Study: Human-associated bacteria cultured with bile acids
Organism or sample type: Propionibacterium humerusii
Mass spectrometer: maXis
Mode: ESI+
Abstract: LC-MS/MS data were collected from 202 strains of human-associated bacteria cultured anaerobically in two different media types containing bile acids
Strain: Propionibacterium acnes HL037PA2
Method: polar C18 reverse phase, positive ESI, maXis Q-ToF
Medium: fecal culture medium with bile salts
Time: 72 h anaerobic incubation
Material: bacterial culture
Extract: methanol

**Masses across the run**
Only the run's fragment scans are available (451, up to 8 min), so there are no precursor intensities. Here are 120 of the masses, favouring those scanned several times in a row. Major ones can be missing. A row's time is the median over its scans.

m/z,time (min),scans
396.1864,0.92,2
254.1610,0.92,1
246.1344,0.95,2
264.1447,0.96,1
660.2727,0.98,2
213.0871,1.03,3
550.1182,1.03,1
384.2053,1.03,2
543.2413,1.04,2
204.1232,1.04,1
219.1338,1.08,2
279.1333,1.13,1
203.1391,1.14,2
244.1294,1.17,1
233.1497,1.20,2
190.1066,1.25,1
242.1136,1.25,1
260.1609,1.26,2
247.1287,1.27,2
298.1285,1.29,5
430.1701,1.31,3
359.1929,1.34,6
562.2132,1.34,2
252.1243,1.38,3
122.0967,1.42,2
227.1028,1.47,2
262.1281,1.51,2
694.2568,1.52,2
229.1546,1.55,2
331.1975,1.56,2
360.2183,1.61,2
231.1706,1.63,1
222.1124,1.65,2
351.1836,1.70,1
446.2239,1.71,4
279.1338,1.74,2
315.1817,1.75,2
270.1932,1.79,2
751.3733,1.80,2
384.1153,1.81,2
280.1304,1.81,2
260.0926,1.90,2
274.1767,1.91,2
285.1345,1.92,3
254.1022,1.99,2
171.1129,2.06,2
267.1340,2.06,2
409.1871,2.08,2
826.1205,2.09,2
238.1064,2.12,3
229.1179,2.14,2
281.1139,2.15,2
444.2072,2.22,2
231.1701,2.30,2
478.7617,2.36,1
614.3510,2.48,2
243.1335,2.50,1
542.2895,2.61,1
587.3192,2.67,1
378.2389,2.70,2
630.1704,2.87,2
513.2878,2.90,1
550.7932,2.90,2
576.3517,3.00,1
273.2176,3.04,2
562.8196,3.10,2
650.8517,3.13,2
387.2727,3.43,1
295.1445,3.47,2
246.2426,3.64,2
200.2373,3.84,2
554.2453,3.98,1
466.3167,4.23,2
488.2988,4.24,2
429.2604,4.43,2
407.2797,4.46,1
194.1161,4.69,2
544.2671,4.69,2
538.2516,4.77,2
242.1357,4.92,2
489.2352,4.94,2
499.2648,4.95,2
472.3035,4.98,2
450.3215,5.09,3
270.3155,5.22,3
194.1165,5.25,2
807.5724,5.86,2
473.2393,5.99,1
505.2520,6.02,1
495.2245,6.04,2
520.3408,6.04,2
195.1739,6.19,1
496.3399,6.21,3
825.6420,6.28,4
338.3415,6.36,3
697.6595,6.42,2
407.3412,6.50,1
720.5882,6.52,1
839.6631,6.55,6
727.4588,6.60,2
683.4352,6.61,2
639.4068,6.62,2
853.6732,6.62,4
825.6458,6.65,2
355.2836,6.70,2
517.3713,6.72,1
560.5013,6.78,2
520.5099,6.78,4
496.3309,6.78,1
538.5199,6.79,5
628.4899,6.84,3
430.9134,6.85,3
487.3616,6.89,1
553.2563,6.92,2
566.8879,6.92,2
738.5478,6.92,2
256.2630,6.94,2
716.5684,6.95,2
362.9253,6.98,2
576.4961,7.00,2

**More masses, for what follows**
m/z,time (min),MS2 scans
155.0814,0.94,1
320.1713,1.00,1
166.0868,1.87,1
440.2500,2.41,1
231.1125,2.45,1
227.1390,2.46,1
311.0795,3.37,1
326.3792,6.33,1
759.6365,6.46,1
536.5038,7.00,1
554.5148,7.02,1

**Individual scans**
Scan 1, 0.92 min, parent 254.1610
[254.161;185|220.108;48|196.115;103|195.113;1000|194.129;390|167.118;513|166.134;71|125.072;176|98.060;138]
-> [M+H]+ of C11H19N5O2; a weak lead is Verpacamide A, NC(N)=NCCCC1NC(=O)C2CCCN2C1=O or something close to it. (p = 0.66).
Peak assignments: m/z 98.060 C5H8NO+; m/z 125.072 C6H9N2O+; m/z 166.134 C9H16N3+ (loss of C2H4N2O2); m/z 167.118 C9H15N2O+ (loss of C2H5N3O); m/z 194.129 C10H16N3O+ (loss of CH4N2O); m/z 195.113 C10H15N2O2+ (loss of CH5N3); m/z 254.161 C11H20N5O2+ (precursor)

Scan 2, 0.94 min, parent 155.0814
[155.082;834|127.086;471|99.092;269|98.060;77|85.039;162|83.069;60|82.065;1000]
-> Likely Cyclo-prolylglycine, O=C1NCC(=O)N2CCCC12 or a close isomer (C7H10N2O2, [M+H]+). (p = 0.80). Class: Carboxylic acids and derivatives.
Peak assignments: m/z 82.065 C5H8N+ (loss of C2H3NO2); m/z 85.039 C3H5N2O+ (loss of C4H6O); m/z 98.060 C5H8NO+ (loss of C2H3NO); m/z 99.092 C5H11N2+ (loss of C2O2); m/z 127.086 C6H11N2O+ (loss of CO); m/z 155.082 C7H11N2O2+ (precursor)

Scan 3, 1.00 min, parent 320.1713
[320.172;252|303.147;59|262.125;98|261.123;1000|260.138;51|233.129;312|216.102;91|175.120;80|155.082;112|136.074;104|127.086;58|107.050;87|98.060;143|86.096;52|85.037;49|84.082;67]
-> [M+H]+ of C15H21N5O3; a weak lead is N=C(N)NCCCC1NC(=O)C(Cc2ccc(O)cc2)NC1=O or something close to it. (p = 0.64).
Peak assignments: m/z 84.082 C5H10N+; m/z 86.096 C5H12N+; m/z 98.060 C5H8NO+; m/z 107.050 C7H7O+; m/z 127.086 C6H11N2O+; m/z 136.074 C6H8N4+•; m/z 155.082 C7H11N2O2+; m/z 216.102 C13H14NO2+; m/z 233.129 C13H17N2O2+ (loss of C2H5N3O); m/z 260.138 C14H18N3O2+ (loss of CH4N2O); m/z 261.123 C14H17N2O3+ (loss of CH5N3); m/z 303.147 C15H19N4O3+ (loss of NH3); m/z 320.172 C15H22N5O3+ (precursor)

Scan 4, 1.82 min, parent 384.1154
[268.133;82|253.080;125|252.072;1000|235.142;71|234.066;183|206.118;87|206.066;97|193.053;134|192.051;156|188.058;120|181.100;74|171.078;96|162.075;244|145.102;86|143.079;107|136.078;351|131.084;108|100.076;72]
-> Likely S-N6-succinyladenosine, O=C(O)CC(Nc1ncnc2c1ncn2C1OC(CO)C(O)C1O)C(=O)O or a close isomer (C14H17N5O8, [M+H]+). (p = 0.74). Class: Purine nucleosides.
Peak assignments: m/z 100.076 C5H10NO+; m/z 145.102 C11H13+; m/z 162.075 C6H12NO4+; m/z 188.058 C10H8N2O2+•; m/z 192.051 C7H6N5O2+; m/z 206.066 C7H12NO6+; m/z 206.118 C12H16NO2+; m/z 252.072 C9H10N5O4+
Candidates for C14H17N5O8 [M+H]+, with the chance of each: S-N6-succinyladenosine, O=C(O)CC(Nc1ncnc2c1ncn2C1OC(CO)C(O)C1O)C(=O)O: 0.45; not listed: 0.55

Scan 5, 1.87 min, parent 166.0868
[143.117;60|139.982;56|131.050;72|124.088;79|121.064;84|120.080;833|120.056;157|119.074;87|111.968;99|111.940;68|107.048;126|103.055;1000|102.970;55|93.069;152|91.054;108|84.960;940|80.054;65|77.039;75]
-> [M+H]+ of C9H11NO2, probably Phenylalanine, NC(Cc1ccccc1)C(=O)O. A better scan would help confirm this. (p = 0.74).
Peak assignments: m/z 77.039 C6H5+ phenyl; m/z 91.054 C7H7+ benzyl/tropylium; m/z 93.069 C7H9+ (loss of C2H3NO2); m/z 103.055 C8H7+ (loss of CH5NO2); m/z 120.056 C8H8O+•; m/z 120.080 C8H10N+ phenylalanine immonium; m/z 121.064 C8H9O+ (loss of CH3NO); m/z 131.050 C9H7O+ (loss of H2O + NH3)
Candidates for C9H11NO2 [M+H]+, with the chance of each: Phenylalanine, NC(Cc1ccccc1)C(=O)O: 0.74; not listed: 0.26

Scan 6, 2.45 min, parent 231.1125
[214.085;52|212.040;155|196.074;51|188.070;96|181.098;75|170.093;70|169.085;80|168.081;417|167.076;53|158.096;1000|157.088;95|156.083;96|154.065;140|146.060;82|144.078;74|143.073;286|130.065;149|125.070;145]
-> Tentative: Tetrahydroharman-3-carboxylic acid (C13H14N2O2, [M+H]+), C(=O)(O)C1Cc2c([nH]c3ccccc23)C(C)N1, or a close isomer. Belongs to Alkaloids and derivatives > Harmala alkaloids.
Peak assignments: m/z 130.065 C9H8N+; m/z 143.073 C10H9N+•; m/z 146.060 C9H8NO+ (loss of C4H7NO); m/z 154.065 C11H8N+ (loss of C2H7NO2); m/z 158.096 C11H12N+ (loss of C2H3NO2); m/z 168.081 C12H10N+ (loss of CH5NO2); m/z 188.070 C11H10NO2+ (loss of C2H5N); m/z 214.085 C13H12NO2+ (loss of NH3)

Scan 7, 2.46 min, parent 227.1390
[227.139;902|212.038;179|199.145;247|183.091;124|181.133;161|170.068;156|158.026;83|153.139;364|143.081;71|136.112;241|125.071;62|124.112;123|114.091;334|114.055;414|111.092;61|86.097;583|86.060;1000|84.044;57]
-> Level 3: C11H18N2O3 | [M+H]+ | cyclo(L-Leu-L-4-Hyp) or isomer | C1C(O)CC2C(=O)NC(CC(C)C)C(=O)N12.
Peak assignments: m/z 86.060 C4H8NO+; m/z 86.097 C5H12N+; m/z 114.055 C5H8NO2+; m/z 114.091 C6H12NO+; m/z 124.112 C8H14N+; m/z 136.112 C9H14N+ (loss of C2H5NO3); m/z 143.081 C6H11N2O2+ (loss of C5H8O); m/z 153.139 C9H17N2+ (loss of C2H2O3); m/z 170.068 C7H10N2O3+•; m/z 181.133 C10H17N2O+ (loss of CH2O2); m/z 199.145 C10H19N2O2+ (loss of CO); m/z 227.139 C11H19N2O3+ (precursor)

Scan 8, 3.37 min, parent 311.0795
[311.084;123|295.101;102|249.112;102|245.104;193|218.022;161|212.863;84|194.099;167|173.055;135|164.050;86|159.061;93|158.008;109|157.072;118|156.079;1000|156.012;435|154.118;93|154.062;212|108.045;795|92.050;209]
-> [M+H]+ of C12H14N4O4S; best candidate, uncertain: Sulfadimethoxine, COc1cc(NS(=O)(=O)c2ccc(N)cc2)nc(OC)n1. (p = 0.56). Class: Benzene and substituted derivatives.
Peak assignments: m/z 92.050 C6H6N+; m/z 108.045 C6H6NO+; m/z 154.062 C8H10O3+•; m/z 156.012 C6H6NO2S+; m/z 157.072 C5H9N4O2+; m/z 173.055 C6H9N2O4+; m/z 218.022 C6H8N3O4S+ (loss of C6H7N); m/z 245.104 C12H13N4O2+ (loss of H2O2S); m/z 249.112 C12H15N3O3+•; m/z 311.084 C12H15N4O4S+ (precursor)
Candidates for C12H14N4O4S [M+H]+, with the chance of each: Sulfadimethoxine, COc1cc(NS(=O)(=O)c2ccc(N)cc2)nc(OC)n1: 0.56; Sulfadoxine, COc1ncnc(NS(=O)(=O)c2ccc(N)cc2)c1OC: 0.10; sulphamoprine, COc1cc(OC)nc(NS(=O)(=O)c2ccc(N)cc2)n1: 0.07; not listed: 0.27

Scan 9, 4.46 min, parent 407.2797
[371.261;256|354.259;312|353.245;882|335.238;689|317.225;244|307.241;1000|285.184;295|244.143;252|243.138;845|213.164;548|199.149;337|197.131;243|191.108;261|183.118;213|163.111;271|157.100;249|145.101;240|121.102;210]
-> [M+H]+ of C24H38O5; a weak lead is 3-alpha-7-beta-12-keto, CC(CCC(=O)O)C1CCC2C3C(O)CC4CC(O)CCC4(C)C3CC(=O)C12C or something close to it. A better scan would help confirm this. (p = 0.52).
Peak assignments: m/z 145.101 C11H13+; m/z 163.111 C11H15O+; m/z 197.131 C15H17+; m/z 213.164 C16H21+; m/z 307.241 C23H31+; m/z 317.225 C24H29+; m/z 335.238 C24H31O+; m/z 353.245 C24H33O2+ (loss of 3 H2O)
Candidates for C24H38O5 [M+H]+, with the chance of each: 3-alpha-7-beta-12-keto, CC(CCC(=O)O)C1CCC2C3C(O)CC4CC(O)CCC4(C)C3CC(=O)C12C: 0.32; 3beta,7alpha,12alpha-Trihydroxychol-5-en-24-oic Acid, CC(CCC(=O)O)C1CCC2C3C(O)C=C4CC(O)CCC4(C)C3CC(O)C12C: 0.05; 7-Ketodeoxycholic acid, CC(CCC(=O)O)C1CCC2C3C(=O)CC4CC(O)CCC4(C)C3CC(O)C12C: 0.04; not listed: 0.59

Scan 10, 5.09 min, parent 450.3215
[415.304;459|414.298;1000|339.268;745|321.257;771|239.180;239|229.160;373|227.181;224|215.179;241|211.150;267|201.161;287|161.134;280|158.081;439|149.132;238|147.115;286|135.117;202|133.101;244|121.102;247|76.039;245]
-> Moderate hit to glycodeoxycholic acid, CC(CCC(=O)NCC(=O)O)C1CCC2C3CCC4CC(O)CCC4(C)C3CC(O)C12C; C26H43NO5 as [M+H]+. The formula is firmer than the structure. Belongs to Lipids and lipid-like molecules / Steroids and steroid derivatives.
Peak assignments: m/z 121.102 C9H13+; m/z 133.101 C10H13+; m/z 135.117 C10H15+; m/z 149.132 C11H17+; m/z 158.081 C7H12NO3+; m/z 215.179 C16H23+; m/z 239.180 C18H23+; m/z 321.257 C24H33+; m/z 339.268 C24H35O+; m/z 414.298 C26H40NO3+ (loss of 2 H2O)

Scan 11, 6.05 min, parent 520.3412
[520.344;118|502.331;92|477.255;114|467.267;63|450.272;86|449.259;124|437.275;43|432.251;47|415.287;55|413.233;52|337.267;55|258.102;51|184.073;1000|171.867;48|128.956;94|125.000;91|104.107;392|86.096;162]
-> LPC 18:2, C26H50NO7P, [M+H]+; lysophosphatidylcholine by its class-specific fragments. The chain is known only by its carbons and double bonds.
Peak assignments: m/z 86.096 C5H12N+; m/z 104.107 C5H14NO+; m/z 125.000 C2H6O4P+; m/z 184.073 C5H15NO4P+; m/z 432.251 C21H39NO6P+ (loss of C5H12O); m/z 502.331 C26H49NO6P+ (loss of H2O); m/z 520.344 C26H51NO7P+ (precursor)

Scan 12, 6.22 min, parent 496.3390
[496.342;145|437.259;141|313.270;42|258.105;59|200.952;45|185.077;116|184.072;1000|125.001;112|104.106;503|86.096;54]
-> lysophosphatidylcholine; LPC 16:0; C24H50NO7P; [M+H]+.
Peak assignments: m/z 86.096 C5H12N+; m/z 104.106 C5H14NO+; m/z 184.072 C5H15NO4P+; m/z 496.342 C24H51NO7P+ (precursor)

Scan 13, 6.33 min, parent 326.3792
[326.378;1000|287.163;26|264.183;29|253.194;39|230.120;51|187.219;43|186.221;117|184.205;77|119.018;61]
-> [M]+ of C22H48N; a weak lead is Didecyl-dimethylammonium, CCCCCCCCCC[N+](C)(C)CCCCCCCCCC or something close to it.

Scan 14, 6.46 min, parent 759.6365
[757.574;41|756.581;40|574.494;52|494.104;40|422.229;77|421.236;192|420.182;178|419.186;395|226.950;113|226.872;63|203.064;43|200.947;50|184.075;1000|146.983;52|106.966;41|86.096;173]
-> Probably SM 38:1;O2, C43H87N2O6P, as [M+H]+. (p = 0.87).
Peak assignments: m/z 86.096 C5H12N+; m/z 574.494 C33H69NO4P+

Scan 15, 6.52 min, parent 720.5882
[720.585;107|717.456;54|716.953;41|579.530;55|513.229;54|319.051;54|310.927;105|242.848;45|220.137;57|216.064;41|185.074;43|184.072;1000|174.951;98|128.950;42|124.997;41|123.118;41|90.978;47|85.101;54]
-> [M+H]+ of PC O-32:0, C40H82NO7P (rule-based lipid annotation).
Peak assignments: m/z 85.101 C6H13+; m/z 123.118 C9H15+; m/z 184.072 C5H15NO4P+; m/z 216.064 C5H15NO6P+; m/z 720.585 C40H83NO7P+ (precursor)

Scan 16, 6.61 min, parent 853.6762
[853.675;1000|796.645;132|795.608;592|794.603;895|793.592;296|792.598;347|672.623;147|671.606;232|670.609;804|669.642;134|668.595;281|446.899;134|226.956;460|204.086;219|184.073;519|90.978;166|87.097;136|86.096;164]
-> Probably SM 42:1;O3, C47H95N2O7P, as [M+Na]+. A better scan would help confirm this. (p = 0.76).
Peak assignments: m/z 86.096 C5H12N+; m/z 794.603 C44H86NNaO7P+ (loss of C3H9N); m/z 853.675 C47H95N2NaO7P+ (precursor)

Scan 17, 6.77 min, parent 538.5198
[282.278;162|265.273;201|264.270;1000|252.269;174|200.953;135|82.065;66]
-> [M+H]+ of Cer 18:1;O2/16:0, C34H67NO3 (rule-based lipid annotation). Double-bond positions are not determined.
Peak assignments: m/z 82.065 C5H8N+; m/z 252.269 C17H34N+; m/z 264.270 C18H34N+; m/z 282.278 C18H36NO+

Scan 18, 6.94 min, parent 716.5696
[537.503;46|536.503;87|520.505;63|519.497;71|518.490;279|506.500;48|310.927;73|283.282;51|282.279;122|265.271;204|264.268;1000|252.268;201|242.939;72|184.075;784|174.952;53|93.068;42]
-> Tentative: HexCer 34:1;O3 (C40H77NO9, [M+H]+). Compound class: hexosylceramide.
Peak assignments: m/z 252.268 C17H34N+; m/z 264.268 C18H34N+; m/z 282.279 C18H36NO+; m/z 518.490 C34H64NO2+

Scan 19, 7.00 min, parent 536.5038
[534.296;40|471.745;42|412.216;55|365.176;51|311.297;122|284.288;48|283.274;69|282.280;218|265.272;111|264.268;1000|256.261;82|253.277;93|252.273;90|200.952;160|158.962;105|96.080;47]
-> Lipid: Cer 18:1;O2/16:1 (C34H65NO3, [M+H]+).
Peak assignments: m/z 264.268 C18H34N+; m/z 282.280 C18H36NO+

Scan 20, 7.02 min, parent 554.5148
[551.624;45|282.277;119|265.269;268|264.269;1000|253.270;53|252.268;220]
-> Tentatively the lipid Cer 34:1;O3 (C34H67NO4, [M+H]+). A better scan would help confirm this. (p = 0.69).
Peak assignments: m/z 252.268 C17H34N+; m/z 264.269 C18H34N+

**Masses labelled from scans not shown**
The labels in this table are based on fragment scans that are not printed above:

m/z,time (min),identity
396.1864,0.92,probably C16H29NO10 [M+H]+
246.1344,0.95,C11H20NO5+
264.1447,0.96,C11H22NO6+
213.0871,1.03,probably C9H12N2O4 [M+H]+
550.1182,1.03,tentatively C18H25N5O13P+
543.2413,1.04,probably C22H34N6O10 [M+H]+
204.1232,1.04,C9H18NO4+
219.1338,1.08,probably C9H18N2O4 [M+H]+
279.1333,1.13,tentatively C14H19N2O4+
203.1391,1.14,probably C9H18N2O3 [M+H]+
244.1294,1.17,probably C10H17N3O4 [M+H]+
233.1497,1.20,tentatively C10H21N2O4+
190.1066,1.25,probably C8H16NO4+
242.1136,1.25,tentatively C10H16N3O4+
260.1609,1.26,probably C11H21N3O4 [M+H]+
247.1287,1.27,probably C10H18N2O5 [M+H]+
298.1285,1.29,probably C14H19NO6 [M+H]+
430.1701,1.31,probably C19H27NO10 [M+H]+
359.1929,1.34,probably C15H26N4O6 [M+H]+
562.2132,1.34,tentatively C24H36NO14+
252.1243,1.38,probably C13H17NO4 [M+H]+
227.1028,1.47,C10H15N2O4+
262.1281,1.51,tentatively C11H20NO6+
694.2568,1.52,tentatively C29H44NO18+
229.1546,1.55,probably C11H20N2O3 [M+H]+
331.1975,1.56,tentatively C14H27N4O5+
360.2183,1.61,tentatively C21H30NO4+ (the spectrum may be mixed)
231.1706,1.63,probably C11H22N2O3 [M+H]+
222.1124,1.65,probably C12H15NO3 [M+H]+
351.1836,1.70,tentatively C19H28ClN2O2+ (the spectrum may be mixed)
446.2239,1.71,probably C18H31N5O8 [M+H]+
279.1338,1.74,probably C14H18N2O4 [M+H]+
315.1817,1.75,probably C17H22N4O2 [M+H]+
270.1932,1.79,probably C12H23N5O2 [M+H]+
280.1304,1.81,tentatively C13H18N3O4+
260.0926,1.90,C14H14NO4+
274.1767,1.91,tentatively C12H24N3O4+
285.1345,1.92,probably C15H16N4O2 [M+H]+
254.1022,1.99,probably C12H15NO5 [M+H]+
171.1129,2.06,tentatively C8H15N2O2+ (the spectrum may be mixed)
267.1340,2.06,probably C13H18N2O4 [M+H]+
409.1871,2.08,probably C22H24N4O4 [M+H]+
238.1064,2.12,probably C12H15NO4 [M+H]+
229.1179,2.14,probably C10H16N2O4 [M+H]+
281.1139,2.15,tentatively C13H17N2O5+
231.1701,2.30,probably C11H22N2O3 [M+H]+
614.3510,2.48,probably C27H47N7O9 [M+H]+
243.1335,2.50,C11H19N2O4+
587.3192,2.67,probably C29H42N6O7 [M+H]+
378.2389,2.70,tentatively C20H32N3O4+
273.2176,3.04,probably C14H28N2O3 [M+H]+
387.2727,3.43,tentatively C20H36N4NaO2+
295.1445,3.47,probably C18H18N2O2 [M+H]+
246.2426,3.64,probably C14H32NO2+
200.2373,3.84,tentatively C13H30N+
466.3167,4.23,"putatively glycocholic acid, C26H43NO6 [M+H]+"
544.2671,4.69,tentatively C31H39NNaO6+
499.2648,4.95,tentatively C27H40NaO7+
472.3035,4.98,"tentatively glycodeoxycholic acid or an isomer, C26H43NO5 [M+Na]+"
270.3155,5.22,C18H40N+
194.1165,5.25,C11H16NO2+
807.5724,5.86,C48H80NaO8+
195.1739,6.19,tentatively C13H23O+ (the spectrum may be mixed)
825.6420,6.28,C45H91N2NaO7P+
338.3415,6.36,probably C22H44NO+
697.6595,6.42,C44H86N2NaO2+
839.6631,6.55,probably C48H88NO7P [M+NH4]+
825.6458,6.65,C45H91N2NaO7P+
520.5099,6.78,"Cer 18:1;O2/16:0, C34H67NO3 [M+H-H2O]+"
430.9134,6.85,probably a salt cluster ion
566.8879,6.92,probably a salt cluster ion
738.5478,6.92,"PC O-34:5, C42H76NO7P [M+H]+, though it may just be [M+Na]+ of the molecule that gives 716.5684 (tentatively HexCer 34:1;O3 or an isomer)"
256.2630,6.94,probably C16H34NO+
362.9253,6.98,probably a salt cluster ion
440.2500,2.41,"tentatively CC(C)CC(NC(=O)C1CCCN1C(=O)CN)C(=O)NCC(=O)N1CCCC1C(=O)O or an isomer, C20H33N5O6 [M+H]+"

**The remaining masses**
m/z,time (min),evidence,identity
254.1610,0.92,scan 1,"tentatively Verpacamide A or an isomer, C11H19N5O2 [M+H]+"
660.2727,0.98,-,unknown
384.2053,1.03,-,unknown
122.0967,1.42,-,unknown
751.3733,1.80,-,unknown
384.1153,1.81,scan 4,"likely S-N6-succinyladenosine or an isomer, C14H17N5O8 [M+H]+"
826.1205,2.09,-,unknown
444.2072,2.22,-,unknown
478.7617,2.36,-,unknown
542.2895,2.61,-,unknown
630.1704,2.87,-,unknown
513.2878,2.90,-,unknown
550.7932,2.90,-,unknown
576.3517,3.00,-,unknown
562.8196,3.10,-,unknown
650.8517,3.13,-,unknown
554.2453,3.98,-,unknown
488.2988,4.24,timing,probably [M+Na]+ of the molecule that gives 466.3167 (putatively glycocholic acid)
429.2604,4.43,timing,probably [M+Na]+ of the molecule that gives 407.2797 (tentatively 3-alpha-7-beta-12-keto or an isomer)
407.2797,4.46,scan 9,"tentatively 3-alpha-7-beta-12-keto or an isomer, C24H38O5 [M+H]+"
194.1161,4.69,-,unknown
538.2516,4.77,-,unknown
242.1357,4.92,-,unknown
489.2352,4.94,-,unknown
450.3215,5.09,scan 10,"tentatively glycodeoxycholic acid or an isomer, C26H43NO5 [M+H]+"
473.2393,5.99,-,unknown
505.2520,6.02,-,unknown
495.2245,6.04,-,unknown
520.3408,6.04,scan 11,"LPC 18:2, C26H50NO7P [M+H]+"
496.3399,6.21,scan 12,"LPC 16:0, C24H50NO7P [M+H]+"
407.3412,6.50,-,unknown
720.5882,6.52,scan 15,"PC O-32:0, C40H82NO7P [M+H]+"
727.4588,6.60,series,"likely an ethoxylated polymer, one of a series with steps of C2H4O"
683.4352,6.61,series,"likely an ethoxylated polymer, one of a series with steps of C2H4O"
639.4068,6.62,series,"likely an ethoxylated polymer, one of a series with steps of C2H4O"
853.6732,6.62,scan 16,"likely SM 42:1;O3, C47H95N2O7P [M+Na]+"
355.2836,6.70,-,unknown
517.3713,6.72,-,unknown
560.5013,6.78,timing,probably [M+Na]+ of the molecule that gives 538.5199 (Cer 18:1;O2/16:0)
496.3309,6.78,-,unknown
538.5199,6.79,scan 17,"Cer 18:1;O2/16:0, C34H67NO3 [M+H]+"
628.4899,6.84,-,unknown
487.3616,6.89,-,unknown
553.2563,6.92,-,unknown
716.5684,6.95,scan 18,"tentatively HexCer 34:1;O3 or an isomer, C40H77NO9 [M+H]+"
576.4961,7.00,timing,probably [M+Na]+ of the molecule that gives 554.5148 (tentatively Cer 34:1;O3)
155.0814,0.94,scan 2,"likely Cyclo-prolylglycine or an isomer, C7H10N2O2 [M+H]+"
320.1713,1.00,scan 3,"tentatively N=C(N)NCCCC1NC(=O)C(Cc2ccc(O)cc2)NC1=O or an isomer, C15H21N5O3 [M+H]+"
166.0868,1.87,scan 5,"likely Phenylalanine, C9H11NO2 [M+H]+"
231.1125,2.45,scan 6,"tentatively Tetrahydroharman-3-carboxylic acid or an isomer, C13H14N2O2 [M+H]+"
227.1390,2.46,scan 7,"tentatively cyclo(L-Leu-L-4-Hyp) or an isomer, C11H18N2O3 [M+H]+"
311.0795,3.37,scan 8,"tentatively Sulfadimethoxine, C12H14N4O4S [M+H]+, often an added standard"
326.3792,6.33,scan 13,"tentatively Didecyl-dimethylammonium or an isomer, C22H48N [M]+, usually a lab contaminant"
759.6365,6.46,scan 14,"likely SM 38:1;O2, C43H87N2O6P [M+H]+"
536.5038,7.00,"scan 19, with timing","Cer 18:1;O2/16:1, C34H65NO3 [M+H]+, though it may just be [M+H-H2O]+ of the molecule that gives 554.5148 (tentatively Cer 34:1;O3)"
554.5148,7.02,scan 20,"tentatively Cer 34:1;O3, C34H67NO4 [M+H]+"

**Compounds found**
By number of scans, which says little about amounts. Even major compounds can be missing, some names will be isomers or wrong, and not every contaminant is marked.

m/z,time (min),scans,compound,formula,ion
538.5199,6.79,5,Cer 18:1;O2/16:0,C34H67NO3,[M+H]+
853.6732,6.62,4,likely SM 42:1;O3,C47H95N2O7P,[M+Na]+
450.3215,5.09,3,tentatively glycodeoxycholic acid or an isomer,C26H43NO5,[M+H]+
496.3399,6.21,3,LPC 16:0,C24H50NO7P,[M+H]+
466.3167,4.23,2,putatively glycocholic acid,C26H43NO6,[M+H]+
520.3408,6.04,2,LPC 18:2,C26H50NO7P,[M+H]+
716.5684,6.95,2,tentatively HexCer 34:1;O3 or an isomer,C40H77NO9,[M+H]+
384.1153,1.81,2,likely S-N6-succinyladenosine or an isomer,C14H17N5O8,[M+H]+
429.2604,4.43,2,tentatively 3-alpha-7-beta-12-keto or an isomer,C24H38O5,probably [M+Na]+
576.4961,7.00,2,tentatively Cer 34:1;O3,C34H67NO4,probably [M+Na]+
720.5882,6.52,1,PC O-32:0,C40H82NO7P,[M+H]+
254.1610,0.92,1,tentatively Verpacamide A or an isomer,C11H19N5O2,[M+H]+
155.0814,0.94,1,likely Cyclo-prolylglycine or an isomer,C7H10N2O2,[M+H]+
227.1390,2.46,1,tentatively cyclo(L-Leu-L-4-Hyp) or an isomer,C11H18N2O3,[M+H]+
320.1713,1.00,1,tentatively N=C(N)NCCCC1NC(=O)C(Cc2ccc(O)cc2)NC1=O or an isomer,C15H21N5O3,[M+H]+
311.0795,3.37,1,"tentatively Sulfadimethoxine, often an added standard",C12H14N4O4S,[M+H]+
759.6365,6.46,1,likely SM 38:1;O2,C43H87N2O6P,[M+H]+
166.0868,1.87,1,likely Phenylalanine,C9H11NO2,[M+H]+
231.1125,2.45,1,tentatively Tetrahydroharman-3-carboxylic acid or an isomer,C13H14N2O2,[M+H]+
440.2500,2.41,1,tentatively CC(C)CC(NC(=O)C1CCCN1C(=O)CN)C(=O)NCC(=O)N1CCCC1C(=O)O or an isomer,C20H33N5O6,[M+H]+
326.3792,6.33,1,"tentatively Didecyl-dimethylammonium or an isomer, usually a lab contaminant",C22H48N,[M]+